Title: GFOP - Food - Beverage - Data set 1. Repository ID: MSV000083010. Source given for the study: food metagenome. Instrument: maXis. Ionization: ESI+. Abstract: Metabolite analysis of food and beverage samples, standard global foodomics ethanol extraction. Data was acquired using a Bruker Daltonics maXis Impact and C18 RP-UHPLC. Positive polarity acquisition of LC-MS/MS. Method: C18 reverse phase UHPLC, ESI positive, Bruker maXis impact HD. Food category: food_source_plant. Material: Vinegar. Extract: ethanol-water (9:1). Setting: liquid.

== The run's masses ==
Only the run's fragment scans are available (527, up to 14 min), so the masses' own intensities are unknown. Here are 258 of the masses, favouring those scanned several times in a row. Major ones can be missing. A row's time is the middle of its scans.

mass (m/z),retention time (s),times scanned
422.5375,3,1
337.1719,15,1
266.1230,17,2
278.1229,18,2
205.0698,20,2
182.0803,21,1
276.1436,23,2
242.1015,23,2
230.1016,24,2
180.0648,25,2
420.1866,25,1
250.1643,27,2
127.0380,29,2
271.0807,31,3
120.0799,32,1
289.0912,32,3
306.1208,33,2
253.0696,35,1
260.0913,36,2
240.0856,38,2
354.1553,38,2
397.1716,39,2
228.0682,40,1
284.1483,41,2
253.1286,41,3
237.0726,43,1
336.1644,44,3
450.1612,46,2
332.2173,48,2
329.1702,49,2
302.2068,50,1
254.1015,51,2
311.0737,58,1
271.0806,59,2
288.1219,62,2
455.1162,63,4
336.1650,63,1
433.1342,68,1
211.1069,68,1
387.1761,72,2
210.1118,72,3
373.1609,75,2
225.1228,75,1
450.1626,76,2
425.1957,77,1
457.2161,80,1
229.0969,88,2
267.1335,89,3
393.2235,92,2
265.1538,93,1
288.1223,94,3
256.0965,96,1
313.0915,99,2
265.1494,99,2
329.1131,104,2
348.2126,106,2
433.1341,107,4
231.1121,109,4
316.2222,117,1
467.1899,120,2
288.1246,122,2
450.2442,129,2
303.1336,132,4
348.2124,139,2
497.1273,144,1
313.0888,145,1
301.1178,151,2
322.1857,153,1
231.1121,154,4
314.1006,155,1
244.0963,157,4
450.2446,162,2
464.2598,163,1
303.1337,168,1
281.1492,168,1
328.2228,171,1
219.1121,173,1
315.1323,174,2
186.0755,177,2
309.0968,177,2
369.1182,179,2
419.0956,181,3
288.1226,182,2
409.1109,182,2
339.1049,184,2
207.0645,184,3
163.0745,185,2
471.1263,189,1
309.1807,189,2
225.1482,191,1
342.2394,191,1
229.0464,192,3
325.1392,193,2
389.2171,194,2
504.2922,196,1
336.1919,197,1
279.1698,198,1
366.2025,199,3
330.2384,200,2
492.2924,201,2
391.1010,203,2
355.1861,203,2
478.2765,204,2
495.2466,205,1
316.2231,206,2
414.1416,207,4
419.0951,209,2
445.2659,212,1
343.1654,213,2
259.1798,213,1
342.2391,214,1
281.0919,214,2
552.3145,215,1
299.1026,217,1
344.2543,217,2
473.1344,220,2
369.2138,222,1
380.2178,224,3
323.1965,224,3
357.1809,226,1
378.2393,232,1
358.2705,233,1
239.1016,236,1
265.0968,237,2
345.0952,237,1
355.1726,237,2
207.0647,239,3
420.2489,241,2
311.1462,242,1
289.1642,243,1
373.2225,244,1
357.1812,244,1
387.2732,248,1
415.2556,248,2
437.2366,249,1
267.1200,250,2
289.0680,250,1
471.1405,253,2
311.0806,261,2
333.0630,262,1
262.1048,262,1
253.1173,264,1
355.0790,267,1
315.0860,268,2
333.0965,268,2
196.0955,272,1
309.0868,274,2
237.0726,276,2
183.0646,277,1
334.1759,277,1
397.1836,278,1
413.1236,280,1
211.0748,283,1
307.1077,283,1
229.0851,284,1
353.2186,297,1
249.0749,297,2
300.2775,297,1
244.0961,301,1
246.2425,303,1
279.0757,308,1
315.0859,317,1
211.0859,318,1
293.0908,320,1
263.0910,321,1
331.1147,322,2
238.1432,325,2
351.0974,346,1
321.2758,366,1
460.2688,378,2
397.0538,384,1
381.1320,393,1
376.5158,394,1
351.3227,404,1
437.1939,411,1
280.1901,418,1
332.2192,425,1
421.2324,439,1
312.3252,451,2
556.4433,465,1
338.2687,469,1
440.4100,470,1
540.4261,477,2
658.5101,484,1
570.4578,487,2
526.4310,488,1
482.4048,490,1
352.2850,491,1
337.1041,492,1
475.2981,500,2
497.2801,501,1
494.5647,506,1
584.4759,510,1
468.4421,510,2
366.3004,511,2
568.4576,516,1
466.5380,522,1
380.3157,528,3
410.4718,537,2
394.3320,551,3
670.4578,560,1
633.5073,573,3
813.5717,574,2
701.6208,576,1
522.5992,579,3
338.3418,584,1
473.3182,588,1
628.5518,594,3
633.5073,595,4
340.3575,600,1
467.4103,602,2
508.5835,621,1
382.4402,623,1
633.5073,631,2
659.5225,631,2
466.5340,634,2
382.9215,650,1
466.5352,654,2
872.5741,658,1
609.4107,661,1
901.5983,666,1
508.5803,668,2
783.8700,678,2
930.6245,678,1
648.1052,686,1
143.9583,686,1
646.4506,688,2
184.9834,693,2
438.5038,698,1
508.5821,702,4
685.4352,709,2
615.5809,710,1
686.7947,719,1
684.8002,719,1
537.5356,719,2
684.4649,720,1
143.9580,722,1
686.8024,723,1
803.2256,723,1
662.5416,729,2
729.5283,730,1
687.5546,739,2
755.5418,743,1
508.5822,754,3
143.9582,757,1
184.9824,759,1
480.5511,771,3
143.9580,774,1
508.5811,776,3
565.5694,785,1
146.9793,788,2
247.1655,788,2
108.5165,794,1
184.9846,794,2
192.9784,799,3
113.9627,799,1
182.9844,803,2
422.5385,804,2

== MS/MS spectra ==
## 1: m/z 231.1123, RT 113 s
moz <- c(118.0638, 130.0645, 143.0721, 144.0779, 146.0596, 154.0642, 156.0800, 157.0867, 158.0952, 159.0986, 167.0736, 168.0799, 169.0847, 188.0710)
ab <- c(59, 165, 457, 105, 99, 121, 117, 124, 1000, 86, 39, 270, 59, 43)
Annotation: Level 2: Tetrahydroharman-3-carboxylic acid | C13H14N2O2 | [M+H]+ | CC1NC(C(=O)O)Cc2c1[nH]c1ccccc21.
Peak assignments:
  188.0710: C11H10NO2+ (C2H5N lost)
  168.0799: C12H10N+ (CH5NO2 lost)
  158.0952: C11H12N+ (C2H3NO2 lost)
  156.0800: C11H10N+ (C2H5NO2 lost)
  154.0642: C11H8N+ (C2H7NO2 lost)
  146.0596: C9H8NO+ (C4H7NO lost)
  130.0645: C9H8N+ indolylmethyl (quinolinium)
  118.0638: C8H8N+

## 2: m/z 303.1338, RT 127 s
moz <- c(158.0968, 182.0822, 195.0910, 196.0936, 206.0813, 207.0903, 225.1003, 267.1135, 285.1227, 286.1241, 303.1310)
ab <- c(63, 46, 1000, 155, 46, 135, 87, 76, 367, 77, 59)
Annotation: [M+H]+ of C16H18N2O4; best candidate, uncertain: Aspergillspin B, OCC(O)C(O)CC(O)c1nccc2c1[nH]c1ccccc12.
Peak assignments:
  303.1310: C16H19N2O4+ precursor
  285.1227: C16H17N2O3+ (H2O lost)
  267.1135: C16H15N2O2+ (2 H2O lost)
  225.1003: C14H13N2O+ (C2H6O3 lost)
  207.0903: C14H11N2+
  206.0813: C11H12NO3+ (C5H7NO lost)
  195.0910: C13H11N2+
  158.0968: C11H12N+
Structure candidates for C16H18N2O4 [M+H]+, most likely first:
  0.61 Aspergillspin B, OCC(O)C(O)CC(O)c1nccc2c1[nH]c1ccccc12
  0.39 none of these

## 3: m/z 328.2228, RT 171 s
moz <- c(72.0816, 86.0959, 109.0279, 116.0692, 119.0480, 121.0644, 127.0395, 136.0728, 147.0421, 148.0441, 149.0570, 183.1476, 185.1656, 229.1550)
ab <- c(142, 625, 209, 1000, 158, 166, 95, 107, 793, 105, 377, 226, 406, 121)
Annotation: [M+H]+ of C16H29N3O4; a weak lead is Ile-Val-Pro, CCC(C)C(N)C(=O)NC(C(=O)N1CCCC1C(=O)O)C(C)C or something close to it. Likely class: Carboxylic acids and derivatives.
Peak assignments:
  229.1550: C11H21N2O3+ (C5H9NO lost)
  183.1476: C10H19N2O+
  127.0395: C6H7O3+
  121.0644: C8H9O+
  119.0480: C8H7O+
  116.0692: C5H10NO2+
  109.0279: C6H5O2+
  86.0959: C5H12N+
  72.0816: C4H10N+

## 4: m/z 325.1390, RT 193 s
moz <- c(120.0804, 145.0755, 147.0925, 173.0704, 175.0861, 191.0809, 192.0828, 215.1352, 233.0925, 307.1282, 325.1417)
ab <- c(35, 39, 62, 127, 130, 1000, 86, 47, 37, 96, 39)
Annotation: Likely Quinoxalinedione + 2Methyl +, Cc1cc2[nH]c(=O)c(=O)n(CC(O)C(O)C(O)CO)c2cc1C (C15H20N2O6, [M+H]+).
Peak assignments:
  325.1417: C15H21N2O6+ precursor
  307.1282: C15H19N2O5+ (H2O lost)
  191.0809: C10H11N2O2+
  175.0861: C10H11N2O+
  173.0704: C10H9N2O+
Structure candidates for C15H20N2O6 [M+H]+, most likely first:
  0.78 Quinoxalinedione + 2Methyl +, Cc1cc2[nH]c(=O)c(=O)n(CC(O)C(O)C(O)CO)c2cc1C
  0.05 Cc1cc2[nH]c(=O)c(=O)[nH]c2c(CC(O)C(O)C(O)CO)c1C
  0.17 none of these

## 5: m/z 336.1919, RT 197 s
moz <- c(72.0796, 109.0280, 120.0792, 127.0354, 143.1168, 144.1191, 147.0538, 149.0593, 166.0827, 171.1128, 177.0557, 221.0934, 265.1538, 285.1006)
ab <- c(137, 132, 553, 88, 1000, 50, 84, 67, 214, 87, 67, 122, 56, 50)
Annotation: [M+H]+ of C17H25N3O4; a weak lead is Ala-Val-Phe, CC(N)C(=O)NC(C(=O)NC(Cc1ccccc1)C(=O)O)C(C)C or something close to it.
Peak assignments:
  265.1538: C14H21N2O3+ (C3H5NO lost)
  171.1128: C8H15N2O2+
  166.0827: C4H12N3O4+
  149.0593: C9H9O2+
  147.0538: C8H7N2O+
  143.1168: C7H15N2O+
  120.0792: C8H10N+
  109.0280: C6H5O2+
  72.0796: C4H10N+
Structure candidates for C17H25N3O4 [M+H]+, most likely first:
  0.24 Ala-Val-Phe, CC(N)C(=O)NC(C(=O)NC(Cc1ccccc1)C(=O)O)C(C)C
  0.07 Val-Ala-Phe, CC(NC(=O)C(N)C(C)C)C(=O)NC(Cc1ccccc1)C(=O)O
  0.69 none of these

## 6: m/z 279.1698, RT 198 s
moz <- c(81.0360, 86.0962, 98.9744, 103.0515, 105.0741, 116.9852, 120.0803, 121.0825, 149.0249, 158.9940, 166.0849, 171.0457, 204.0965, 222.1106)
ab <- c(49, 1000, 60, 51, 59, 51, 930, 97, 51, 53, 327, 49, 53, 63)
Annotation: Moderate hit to H-Leu-Phe-OH, N(C(=O)C(N)CC(C)C)C(Cc1ccccc1)C(=O)O; C15H22N2O3 as [M+H]+. The formula is firmer than the structure.
Peak assignments:
  166.0849: C9H12NO2+
  120.0803: C8H10N+
  86.0962: C5H12N+

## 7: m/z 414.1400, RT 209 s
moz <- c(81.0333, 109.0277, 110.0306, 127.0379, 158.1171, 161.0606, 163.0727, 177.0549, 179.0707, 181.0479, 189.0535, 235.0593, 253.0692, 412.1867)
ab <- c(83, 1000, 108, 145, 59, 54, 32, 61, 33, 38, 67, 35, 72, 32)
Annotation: Ion C18H24NO10+, likely [M+NH4]+ of C18H20O10; structure open.
Peak assignments:
  253.0692: C12H13O6+
  189.0535: C11H9O3+
  177.0549: C10H9O3+
  158.1171: C8H16NO2+
  127.0379: C6H7O3+
  109.0277: C6H5O2+
  81.0333: C5H5O+

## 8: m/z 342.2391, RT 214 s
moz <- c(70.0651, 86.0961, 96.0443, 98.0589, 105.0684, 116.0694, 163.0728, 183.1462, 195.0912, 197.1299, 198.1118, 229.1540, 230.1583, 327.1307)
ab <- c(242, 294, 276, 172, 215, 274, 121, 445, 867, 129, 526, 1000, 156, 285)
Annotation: [M+H]+ of C17H31N3O4; probably diprotin A, CCC(C)C(N)C(=O)N1CCCC1C(=O)NC(C(=O)O)C(C)CC or a near isomer.
Peak assignments:
  229.1540: C11H21N2O3+
  198.1118: C10H16NO3+
  197.1299: C15H17+
  116.0694: C5H10NO2+
  105.0684: C8H9+
  98.0589: C5H8NO+
  96.0443: C5H6NO+
  86.0961: C5H12N+
  70.0651: C4H8N+
Structure candidates for C17H31N3O4 [M+H]+, most likely first:
  0.22 diprotin A, CCC(C)C(N)C(=O)N1CCCC1C(=O)NC(C(=O)O)C(C)CC
  0.06 Leu-Pro-Ile, CCC(C)C(NC(=O)C1CCCN1C(=O)C(N)CC(C)C)C(=O)O
  0.04 Ile-Pro-Leu, CCC(C)C(N)C(=O)N1CCCC1C(=O)NC(CC(C)C)C(=O)O
  0.03 CCC(C)C(N)C(=O)N1CCCC1C(=O)NC(C(=O)OC)C(C)C (in silico)
  0.65 none of these

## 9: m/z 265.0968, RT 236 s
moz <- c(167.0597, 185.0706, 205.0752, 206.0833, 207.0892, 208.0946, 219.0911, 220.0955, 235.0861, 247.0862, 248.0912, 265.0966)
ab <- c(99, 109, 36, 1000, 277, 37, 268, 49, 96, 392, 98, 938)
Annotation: Likely Perlolyrine, OCc1ccc(-c2nccc3c2[nH]c2ccccc23)o1 (C16H12N2O2, [M+H]+).
Peak assignments:
  265.0966: C16H13N2O2+ precursor
  247.0862: C16H11N2O+ (H2O lost)
  235.0861: C15H11N2O+ (CH2O lost)
  219.0911: C15H11N2+ (CH2O2 lost)
  185.0706: C11H9N2O+ (C5H4O lost)
  167.0597: C11H7N2+ (C5H6O2 lost)
Structure candidates for C16H12N2O2 [M+H]+, most likely first:
  0.74 Perlolyrine, OCc1ccc(-c2nccc3c2[nH]c2ccccc23)o1
  0.26 none of these

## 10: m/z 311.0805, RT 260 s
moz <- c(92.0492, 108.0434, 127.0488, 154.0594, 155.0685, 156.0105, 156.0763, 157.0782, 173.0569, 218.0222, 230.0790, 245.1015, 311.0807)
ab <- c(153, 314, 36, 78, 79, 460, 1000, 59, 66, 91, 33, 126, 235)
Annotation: C12H14N4O4S, seen as [M+H]+. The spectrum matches Sulfadimethoxine, COc1cc(NS(=O)(=O)c2ccc(N)cc2)nc(OC)n1 (MSI level 2). The spectrum does not separate it from Sulfadoxine (COc1ncnc(NS(=O)(=O)c2ccc(N)cc2)c1OC).
Peak assignments:
  311.0807: C12H15N4O4S+ precursor
  245.1015: C12H13N4O2+ (H2O2S lost)
  218.0222: C6H8N3O4S+ (C6H7N lost)
  156.0763: C6H10N3O2+
  156.0105: C6H6NO2S+
  154.0594: C6H8N3O2+
  127.0488: C5H7N2O2+
  108.0434: C6H6NO+
  92.0492: C6H6N+

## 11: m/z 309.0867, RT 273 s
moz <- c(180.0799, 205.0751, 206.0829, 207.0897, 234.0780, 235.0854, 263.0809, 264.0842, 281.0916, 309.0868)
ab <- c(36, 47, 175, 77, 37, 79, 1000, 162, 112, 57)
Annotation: Likely Flazin, O=C(O)c1cc2c([nH]c3ccccc32)c(-c2ccc(CO)o2)n1 (C17H12N2O4, [M+H]+).
Peak assignments:
  309.0868: C17H13N2O4+ precursor
  281.0916: C16H13N2O3+ (CO lost)
  263.0809: C16H11N2O2+ (CH2O2 lost)
  235.0854: C15H11N2O+ (C2H2O3 lost)
  207.0897: C14H11N2+
  205.0751: C14H9N2+
Structure candidates for C17H12N2O4 [M+H]+, most likely first:
  0.81 Flazin, O=C(O)c1cc2c([nH]c3ccccc32)c(-c2ccc(CO)o2)n1
  0.19 none of these

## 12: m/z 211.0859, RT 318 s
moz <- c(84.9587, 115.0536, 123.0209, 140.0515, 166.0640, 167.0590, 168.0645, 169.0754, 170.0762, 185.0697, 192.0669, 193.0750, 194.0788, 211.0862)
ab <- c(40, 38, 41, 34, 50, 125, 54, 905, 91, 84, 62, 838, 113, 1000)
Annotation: C13H10N2O, seen as [M+H]+. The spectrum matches 1-acetyl beta carboline, CC(=O)c1nccc2c1[nH]c1ccccc12 (MSI level 2).
Peak assignments:
  211.0862: C13H11N2O+ precursor
  193.0750: C13H9N2+ (H2O lost)
  185.0697: C11H9N2O+ (C2H2 lost)
  169.0754: C11H9N2+ (C2H2O lost)
  167.0590: C11H7N2+ (C2H4O lost)
  166.0640: C12H8N+ (CH3NO lost)

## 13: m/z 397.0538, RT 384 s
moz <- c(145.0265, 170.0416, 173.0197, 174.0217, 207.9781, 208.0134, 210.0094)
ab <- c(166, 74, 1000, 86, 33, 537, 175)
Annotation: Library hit: Fluopyram; C16H11ClF6N2O; [M+H]+; O=C(NCCc1ncc(C(F)(F)F)cc1Cl)c1ccccc1C(F)(F)F.
Peak assignments:
  208.0134: C8H6ClF3N+
  170.0416: C8H6F2NO+
  145.0265: C7H4F3+

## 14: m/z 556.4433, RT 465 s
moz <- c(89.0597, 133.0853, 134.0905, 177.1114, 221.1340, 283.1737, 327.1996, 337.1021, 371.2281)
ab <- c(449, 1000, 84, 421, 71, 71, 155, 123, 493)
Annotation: [M+NH4]+ of C28H58O9; a weak lead is Octaethylene glycol monododecyl ether, CCCCCCCCCCCCOCCOCCOCCOCCOCCOCCOCCOCCO or something close to it.
Peak assignments:
  371.2281: C16H35O9+
  327.1996: C14H31O8+
  283.1737: C12H27O7+
  177.1114: C8H17O4+
  133.0853: C6H13O3+
  89.0597: C4H9O2+

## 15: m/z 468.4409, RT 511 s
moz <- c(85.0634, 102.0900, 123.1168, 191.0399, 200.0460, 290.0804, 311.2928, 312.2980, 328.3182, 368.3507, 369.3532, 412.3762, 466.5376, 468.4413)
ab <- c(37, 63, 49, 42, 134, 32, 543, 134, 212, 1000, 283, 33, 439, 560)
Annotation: [M+H]+ of C29H57NO3; a weak lead is CCCCCCCCCCCCCCCCCC(=O)OCCN1C(C)(C)CC(O)CC1(C)C or something close to it.
Peak assignments:
  468.4413: C29H58NO3+ precursor
  368.3507: C23H46NO2+
  328.3182: C20H42NO2+
  311.2928: C20H39O2+
  123.1168: C9H15+
  102.0900: C5H12NO+

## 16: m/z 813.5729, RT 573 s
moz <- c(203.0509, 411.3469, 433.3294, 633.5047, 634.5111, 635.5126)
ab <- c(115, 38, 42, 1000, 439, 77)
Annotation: Tentatively the lipid PC 36:5;O (C44H78NO9P, [M+NH4]+). This ion alone may not settle the call.

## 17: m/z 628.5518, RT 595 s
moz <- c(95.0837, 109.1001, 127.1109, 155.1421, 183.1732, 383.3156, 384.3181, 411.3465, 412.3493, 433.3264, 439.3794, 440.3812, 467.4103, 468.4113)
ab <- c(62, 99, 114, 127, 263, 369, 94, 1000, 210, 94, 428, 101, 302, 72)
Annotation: Level 3: TG 34:0 | C37H70O6 | [M+NH4]+.
Peak assignments:
  467.4103: C29H55O4+
  439.3794: C27H51O4+
  411.3465: C25H47O4+
  383.3156: C23H43O4+
  183.1732: C12H23O+
  155.1421: C10H19O+
  127.1109: C8H15O+
  109.1001: C8H13+
  95.0837: C7H11+

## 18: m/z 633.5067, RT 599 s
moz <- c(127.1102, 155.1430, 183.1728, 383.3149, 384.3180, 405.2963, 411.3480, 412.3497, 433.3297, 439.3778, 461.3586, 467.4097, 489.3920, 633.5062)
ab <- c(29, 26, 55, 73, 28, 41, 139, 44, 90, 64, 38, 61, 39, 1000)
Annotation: Appears at about the same time as scan 17, and together they fit one molecule, C37H70O6, as [M+NH4]+ there and [M+Na]+ here. That would make the ion C37H70NaO6+.
Peak assignments:
  633.5062: C37H70NaO6+ precursor
  489.3920: C29H54NaO4+
  467.4097: C29H55O4+
  461.3586: C27H50NaO4+
  439.3778: C27H51O4+
  433.3297: C25H46NaO4+
  411.3480: C25H47O4+
  405.2963: C23H42NaO4+
  383.3149: C23H43O4+
  183.1728: C12H23O+
  155.1430: C10H19O+
  127.1102: C8H15O+

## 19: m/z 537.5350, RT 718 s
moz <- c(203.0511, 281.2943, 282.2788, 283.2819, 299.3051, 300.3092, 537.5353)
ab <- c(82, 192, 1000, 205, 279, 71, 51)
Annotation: [M+H]+ of C34H68N2O2; a weak lead is N-[2-(hexadecanoylamino)ethyl]hexadecanamide, CCCCCCCCCCCCCCCC(=O)NCCNC(=O)CCCCCCCCCCCCCCC or something close to it.
Peak assignments:
  537.5353: C34H69N2O2+ precursor
  299.3051: C18H39N2O+
  282.2788: C18H36NO+
  281.2943: C18H37N2+

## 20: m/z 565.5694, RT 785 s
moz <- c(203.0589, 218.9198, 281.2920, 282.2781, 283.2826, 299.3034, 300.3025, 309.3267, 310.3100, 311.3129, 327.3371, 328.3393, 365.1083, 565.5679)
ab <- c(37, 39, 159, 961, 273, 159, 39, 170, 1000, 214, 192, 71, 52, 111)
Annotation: [M+H]+ of C36H72N2O2; a weak lead is N-[2-(hexadecanoylamino)ethyl]octadecanamide, CCCCCCCCCCCCCCCCCC(=O)NCCNC(=O)CCCCCCCCCCCCCCC or something close to it. Likely class: Fatty Acyls.
Peak assignments:
  565.5679: C36H73N2O2+ precursor
  327.3371: C20H43N2O+
  310.3100: C20H40NO+
  309.3267: C20H41N2+
  299.3034: C18H39N2O+
  282.2781: C18H36NO+
  281.2920: C18H37N2+

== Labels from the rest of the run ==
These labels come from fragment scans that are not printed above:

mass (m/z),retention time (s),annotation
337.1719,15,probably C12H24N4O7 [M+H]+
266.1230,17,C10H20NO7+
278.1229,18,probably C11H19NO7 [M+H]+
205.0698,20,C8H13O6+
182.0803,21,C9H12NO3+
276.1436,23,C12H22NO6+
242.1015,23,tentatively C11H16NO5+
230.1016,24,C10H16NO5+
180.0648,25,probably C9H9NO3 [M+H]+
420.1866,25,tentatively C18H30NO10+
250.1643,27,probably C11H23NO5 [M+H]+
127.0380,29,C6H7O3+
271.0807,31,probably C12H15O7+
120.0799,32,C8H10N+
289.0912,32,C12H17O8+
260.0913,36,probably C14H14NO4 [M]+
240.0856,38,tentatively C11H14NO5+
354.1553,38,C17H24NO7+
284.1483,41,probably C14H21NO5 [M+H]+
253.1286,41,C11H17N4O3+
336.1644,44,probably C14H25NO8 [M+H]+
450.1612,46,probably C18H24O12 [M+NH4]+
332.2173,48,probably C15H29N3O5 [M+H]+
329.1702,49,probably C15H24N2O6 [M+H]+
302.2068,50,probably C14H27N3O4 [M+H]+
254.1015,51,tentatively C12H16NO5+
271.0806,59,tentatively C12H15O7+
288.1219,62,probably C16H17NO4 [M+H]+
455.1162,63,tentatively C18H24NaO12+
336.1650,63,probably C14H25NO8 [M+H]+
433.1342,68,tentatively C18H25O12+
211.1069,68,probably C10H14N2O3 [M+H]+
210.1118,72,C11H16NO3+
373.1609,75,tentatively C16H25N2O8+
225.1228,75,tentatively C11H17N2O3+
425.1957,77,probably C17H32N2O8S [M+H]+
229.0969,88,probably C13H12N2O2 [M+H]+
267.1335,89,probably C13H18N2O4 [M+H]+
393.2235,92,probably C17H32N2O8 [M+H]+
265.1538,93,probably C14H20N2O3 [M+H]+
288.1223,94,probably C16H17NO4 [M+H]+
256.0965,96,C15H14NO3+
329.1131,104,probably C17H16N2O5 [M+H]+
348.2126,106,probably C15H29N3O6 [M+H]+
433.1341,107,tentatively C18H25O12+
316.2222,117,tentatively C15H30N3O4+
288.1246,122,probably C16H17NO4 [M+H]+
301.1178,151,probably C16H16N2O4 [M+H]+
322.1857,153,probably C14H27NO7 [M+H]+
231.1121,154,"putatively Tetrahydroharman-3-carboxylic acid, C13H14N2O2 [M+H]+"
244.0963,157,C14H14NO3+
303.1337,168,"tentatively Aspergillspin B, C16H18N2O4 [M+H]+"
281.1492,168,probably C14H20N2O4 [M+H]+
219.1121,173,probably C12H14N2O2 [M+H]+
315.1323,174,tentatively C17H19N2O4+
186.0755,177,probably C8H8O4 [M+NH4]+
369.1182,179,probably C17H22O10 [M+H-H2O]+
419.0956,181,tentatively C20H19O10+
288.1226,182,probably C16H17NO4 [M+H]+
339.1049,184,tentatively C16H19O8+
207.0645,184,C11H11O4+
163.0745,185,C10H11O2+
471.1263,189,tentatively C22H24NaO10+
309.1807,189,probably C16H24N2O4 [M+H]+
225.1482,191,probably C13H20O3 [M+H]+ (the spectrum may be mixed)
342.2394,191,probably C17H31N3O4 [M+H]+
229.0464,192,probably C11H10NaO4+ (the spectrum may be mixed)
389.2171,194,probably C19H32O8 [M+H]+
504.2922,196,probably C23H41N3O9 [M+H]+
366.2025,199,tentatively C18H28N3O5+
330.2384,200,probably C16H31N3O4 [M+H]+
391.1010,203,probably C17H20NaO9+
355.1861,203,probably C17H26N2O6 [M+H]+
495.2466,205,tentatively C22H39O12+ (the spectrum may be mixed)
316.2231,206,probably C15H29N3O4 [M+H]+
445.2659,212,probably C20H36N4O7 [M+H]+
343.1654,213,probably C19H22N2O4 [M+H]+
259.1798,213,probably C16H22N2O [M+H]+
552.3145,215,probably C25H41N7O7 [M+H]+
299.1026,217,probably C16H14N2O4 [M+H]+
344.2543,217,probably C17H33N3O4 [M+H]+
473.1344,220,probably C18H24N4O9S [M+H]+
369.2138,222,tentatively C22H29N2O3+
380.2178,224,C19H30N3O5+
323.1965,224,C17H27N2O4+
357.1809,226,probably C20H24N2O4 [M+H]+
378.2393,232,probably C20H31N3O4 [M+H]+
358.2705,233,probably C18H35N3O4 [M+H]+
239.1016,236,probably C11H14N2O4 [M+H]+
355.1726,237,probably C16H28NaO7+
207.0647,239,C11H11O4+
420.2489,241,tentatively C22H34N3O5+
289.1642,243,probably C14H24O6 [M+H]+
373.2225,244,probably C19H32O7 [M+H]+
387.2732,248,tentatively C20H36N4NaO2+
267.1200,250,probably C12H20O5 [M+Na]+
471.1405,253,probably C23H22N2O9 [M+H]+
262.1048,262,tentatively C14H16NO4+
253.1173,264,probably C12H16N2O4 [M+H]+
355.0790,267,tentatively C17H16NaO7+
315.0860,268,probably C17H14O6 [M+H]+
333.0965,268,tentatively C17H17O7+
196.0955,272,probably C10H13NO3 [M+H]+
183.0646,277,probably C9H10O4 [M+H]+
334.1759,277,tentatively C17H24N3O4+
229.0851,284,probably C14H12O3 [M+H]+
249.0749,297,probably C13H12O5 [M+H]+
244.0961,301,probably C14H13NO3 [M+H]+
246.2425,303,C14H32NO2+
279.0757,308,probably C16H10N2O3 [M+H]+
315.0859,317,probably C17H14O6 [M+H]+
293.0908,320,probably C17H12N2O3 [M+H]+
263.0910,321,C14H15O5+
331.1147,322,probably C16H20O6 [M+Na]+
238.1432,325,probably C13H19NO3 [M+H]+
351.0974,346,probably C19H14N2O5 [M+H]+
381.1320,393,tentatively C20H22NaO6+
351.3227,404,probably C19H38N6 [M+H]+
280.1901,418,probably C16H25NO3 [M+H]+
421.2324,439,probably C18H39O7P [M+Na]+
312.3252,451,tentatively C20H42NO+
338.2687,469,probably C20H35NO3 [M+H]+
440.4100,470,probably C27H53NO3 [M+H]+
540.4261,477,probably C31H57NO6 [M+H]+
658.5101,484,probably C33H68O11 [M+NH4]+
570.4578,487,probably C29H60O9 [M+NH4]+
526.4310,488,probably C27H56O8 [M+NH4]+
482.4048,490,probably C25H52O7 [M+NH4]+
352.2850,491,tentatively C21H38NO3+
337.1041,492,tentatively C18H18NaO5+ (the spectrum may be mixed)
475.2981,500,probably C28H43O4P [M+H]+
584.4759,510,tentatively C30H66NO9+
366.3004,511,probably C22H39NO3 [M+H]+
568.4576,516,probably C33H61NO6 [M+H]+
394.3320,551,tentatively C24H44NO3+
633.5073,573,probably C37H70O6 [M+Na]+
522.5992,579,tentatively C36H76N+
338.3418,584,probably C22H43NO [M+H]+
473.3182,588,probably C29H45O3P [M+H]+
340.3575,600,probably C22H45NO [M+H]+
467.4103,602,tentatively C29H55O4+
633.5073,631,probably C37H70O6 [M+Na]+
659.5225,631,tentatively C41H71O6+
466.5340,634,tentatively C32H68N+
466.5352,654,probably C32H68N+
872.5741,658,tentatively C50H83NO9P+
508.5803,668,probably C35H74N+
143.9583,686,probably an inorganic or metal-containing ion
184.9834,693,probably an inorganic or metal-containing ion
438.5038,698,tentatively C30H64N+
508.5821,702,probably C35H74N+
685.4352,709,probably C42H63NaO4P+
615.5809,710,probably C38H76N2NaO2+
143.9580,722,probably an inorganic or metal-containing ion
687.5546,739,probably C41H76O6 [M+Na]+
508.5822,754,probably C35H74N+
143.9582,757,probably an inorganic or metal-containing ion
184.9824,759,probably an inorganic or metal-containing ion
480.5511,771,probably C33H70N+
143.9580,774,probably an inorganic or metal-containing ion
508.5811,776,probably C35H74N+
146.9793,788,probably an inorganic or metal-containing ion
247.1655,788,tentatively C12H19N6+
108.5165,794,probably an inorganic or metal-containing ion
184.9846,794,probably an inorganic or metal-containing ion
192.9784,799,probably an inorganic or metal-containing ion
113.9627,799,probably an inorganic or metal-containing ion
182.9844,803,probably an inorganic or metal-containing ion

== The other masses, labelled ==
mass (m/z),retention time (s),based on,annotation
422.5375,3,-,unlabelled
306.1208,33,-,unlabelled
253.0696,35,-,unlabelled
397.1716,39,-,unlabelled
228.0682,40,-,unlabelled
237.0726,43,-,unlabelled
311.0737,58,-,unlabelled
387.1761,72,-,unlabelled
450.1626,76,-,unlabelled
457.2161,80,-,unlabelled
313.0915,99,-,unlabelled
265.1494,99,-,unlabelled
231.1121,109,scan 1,"putatively Tetrahydroharman-3-carboxylic acid, C13H14N2O2 [M+H]+"
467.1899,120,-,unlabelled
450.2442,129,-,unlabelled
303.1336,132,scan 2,"tentatively Aspergillspin B, C16H18N2O4 [M+H]+"
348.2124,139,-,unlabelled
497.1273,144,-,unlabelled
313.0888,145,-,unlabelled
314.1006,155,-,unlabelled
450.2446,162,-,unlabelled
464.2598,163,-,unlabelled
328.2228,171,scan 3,"tentatively Ile-Val-Pro or an isomer, C16H29N3O4 [M+H]+"
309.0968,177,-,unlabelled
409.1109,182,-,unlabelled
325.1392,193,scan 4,"likely Quinoxalinedione + 2Methyl +, C15H20N2O6 [M+H]+"
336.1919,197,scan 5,"tentatively Ala-Val-Phe or an isomer, C17H25N3O4 [M+H]+"
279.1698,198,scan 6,"tentatively H-Leu-Phe-OH or an isomer, C15H22N2O3 [M+H]+"
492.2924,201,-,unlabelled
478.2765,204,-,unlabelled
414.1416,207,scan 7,probably C18H20O10 [M+NH4]+
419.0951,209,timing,probably [M+Na]+ of the molecule that gives 414.1416 (C18H20O10)
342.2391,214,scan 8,"likely diprotin A or an isomer, C17H31N3O4 [M+H]+"
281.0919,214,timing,probably [M+H-H2O]+ of the molecule that gives 299.1026 (C16H14N2O4)
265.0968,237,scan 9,"likely Perlolyrine, C16H12N2O2 [M+H]+"
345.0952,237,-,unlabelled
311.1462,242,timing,probably [M+Na]+ of the molecule that gives 289.1642 (C14H24O6)
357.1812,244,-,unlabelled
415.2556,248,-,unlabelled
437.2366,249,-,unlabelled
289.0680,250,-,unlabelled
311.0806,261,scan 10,"putatively Sulfadimethoxine or an isomer, C12H14N4O4S [M+H]+, often an added standard"
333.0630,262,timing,"probably [M+Na]+ of the molecule that gives 311.0806 (putatively Sulfadimethoxine or an isomer), often an added standard"
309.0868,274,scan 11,"likely Flazin, C17H12N2O4 [M+H]+"
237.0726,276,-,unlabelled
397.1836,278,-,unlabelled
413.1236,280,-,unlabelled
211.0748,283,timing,probably [M+H-H2O]+ of the molecule that gives 229.0851 (C14H12O3)
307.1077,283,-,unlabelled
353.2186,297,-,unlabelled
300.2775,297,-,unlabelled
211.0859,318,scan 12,"putatively 1-acetyl beta carboline, C13H10N2O [M+H]+"
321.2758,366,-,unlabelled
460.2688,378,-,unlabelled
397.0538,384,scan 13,"putatively Fluopyram, C16H11ClF6N2O [M+H]+"
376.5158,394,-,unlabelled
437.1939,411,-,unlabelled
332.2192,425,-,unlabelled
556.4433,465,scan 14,"tentatively Octaethylene glycol monododecyl ether or an isomer, C28H58O9 [M+NH4]+, usually a lab contaminant"
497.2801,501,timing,probably [M+Na]+ of the molecule that gives 475.2981 (C28H43O4P)
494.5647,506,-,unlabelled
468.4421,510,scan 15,"tentatively CCCCCCCCCCCCCCCCCC(=O)OCCN1C(C)(C)CC(O)CC1(C)C or an isomer, C29H57NO3 [M+H]+, usually a lab contaminant"
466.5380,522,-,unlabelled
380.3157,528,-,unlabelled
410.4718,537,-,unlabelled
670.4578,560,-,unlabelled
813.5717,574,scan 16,"tentatively PC 36:5;O, C44H78NO9P [M+NH4]+"
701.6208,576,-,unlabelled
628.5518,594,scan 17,"TG 34:0, C37H70O6 [M+NH4]+"
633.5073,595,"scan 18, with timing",probably [M+Na]+ of the molecule that gives 628.5518 (TG 34:0)
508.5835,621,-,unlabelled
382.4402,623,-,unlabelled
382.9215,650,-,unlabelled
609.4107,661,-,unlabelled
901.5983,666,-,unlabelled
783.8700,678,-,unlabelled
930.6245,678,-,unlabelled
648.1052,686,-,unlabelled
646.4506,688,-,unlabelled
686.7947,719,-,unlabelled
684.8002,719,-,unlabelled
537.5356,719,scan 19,"tentatively N-[2-(hexadecanoylamino)ethyl]hexadecanamide or an isomer, C34H68N2O2 [M+H]+, usually a lab contaminant"
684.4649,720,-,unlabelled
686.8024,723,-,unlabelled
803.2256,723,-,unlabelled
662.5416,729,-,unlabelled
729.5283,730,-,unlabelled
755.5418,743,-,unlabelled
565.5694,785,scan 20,"tentatively N-[2-(hexadecanoylamino)ethyl]octadecanamide or an isomer, C36H72N2O2 [M+H]+, usually a lab contaminant"
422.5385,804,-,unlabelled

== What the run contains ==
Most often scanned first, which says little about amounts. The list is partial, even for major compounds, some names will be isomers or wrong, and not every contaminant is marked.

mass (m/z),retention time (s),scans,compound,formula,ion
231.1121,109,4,putatively Tetrahydroharman-3-carboxylic acid,C13H14N2O2,[M+H]+
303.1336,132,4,tentatively Aspergillspin B,C16H18N2O4,[M+H]+
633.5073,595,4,TG 34:0,C37H70O6,probably [M+Na]+
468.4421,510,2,"tentatively CCCCCCCCCCCCCCCCCC(=O)OCCN1C(C)(C)CC(O)CC1(C)C or an isomer, usually a lab contaminant",C29H57NO3,[M+H]+
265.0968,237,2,likely Perlolyrine,C16H12N2O2,[M+H]+
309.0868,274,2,likely Flazin,C17H12N2O4,[M+H]+
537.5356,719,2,"tentatively N-[2-(hexadecanoylamino)ethyl]hexadecanamide or an isomer, usually a lab contaminant",C34H68N2O2,[M+H]+
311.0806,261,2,"putatively Sulfadimethoxine or an isomer, often an added standard",C12H14N4O4S,[M+H]+
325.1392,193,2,likely Quinoxalinedione + 2Methyl +,C15H20N2O6,[M+H]+
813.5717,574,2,tentatively PC 36:5;O,C44H78NO9P,[M+NH4]+
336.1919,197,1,tentatively Ala-Val-Phe or an isomer,C17H25N3O4,[M+H]+
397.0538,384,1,putatively Fluopyram,C16H11ClF6N2O,[M+H]+
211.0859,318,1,putatively 1-acetyl beta carboline,C13H10N2O,[M+H]+
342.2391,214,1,likely diprotin A or an isomer,C17H31N3O4,[M+H]+
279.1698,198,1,tentatively H-Leu-Phe-OH or an isomer,C15H22N2O3,[M+H]+
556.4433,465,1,"tentatively Octaethylene glycol monododecyl ether or an isomer, usually a lab contaminant",C28H58O9,[M+NH4]+
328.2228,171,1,tentatively Ile-Val-Pro or an isomer,C16H29N3O4,[M+H]+
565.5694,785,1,"tentatively N-[2-(hexadecanoylamino)ethyl]octadecanamide or an isomer, usually a lab contaminant",C36H72N2O2,[M+H]+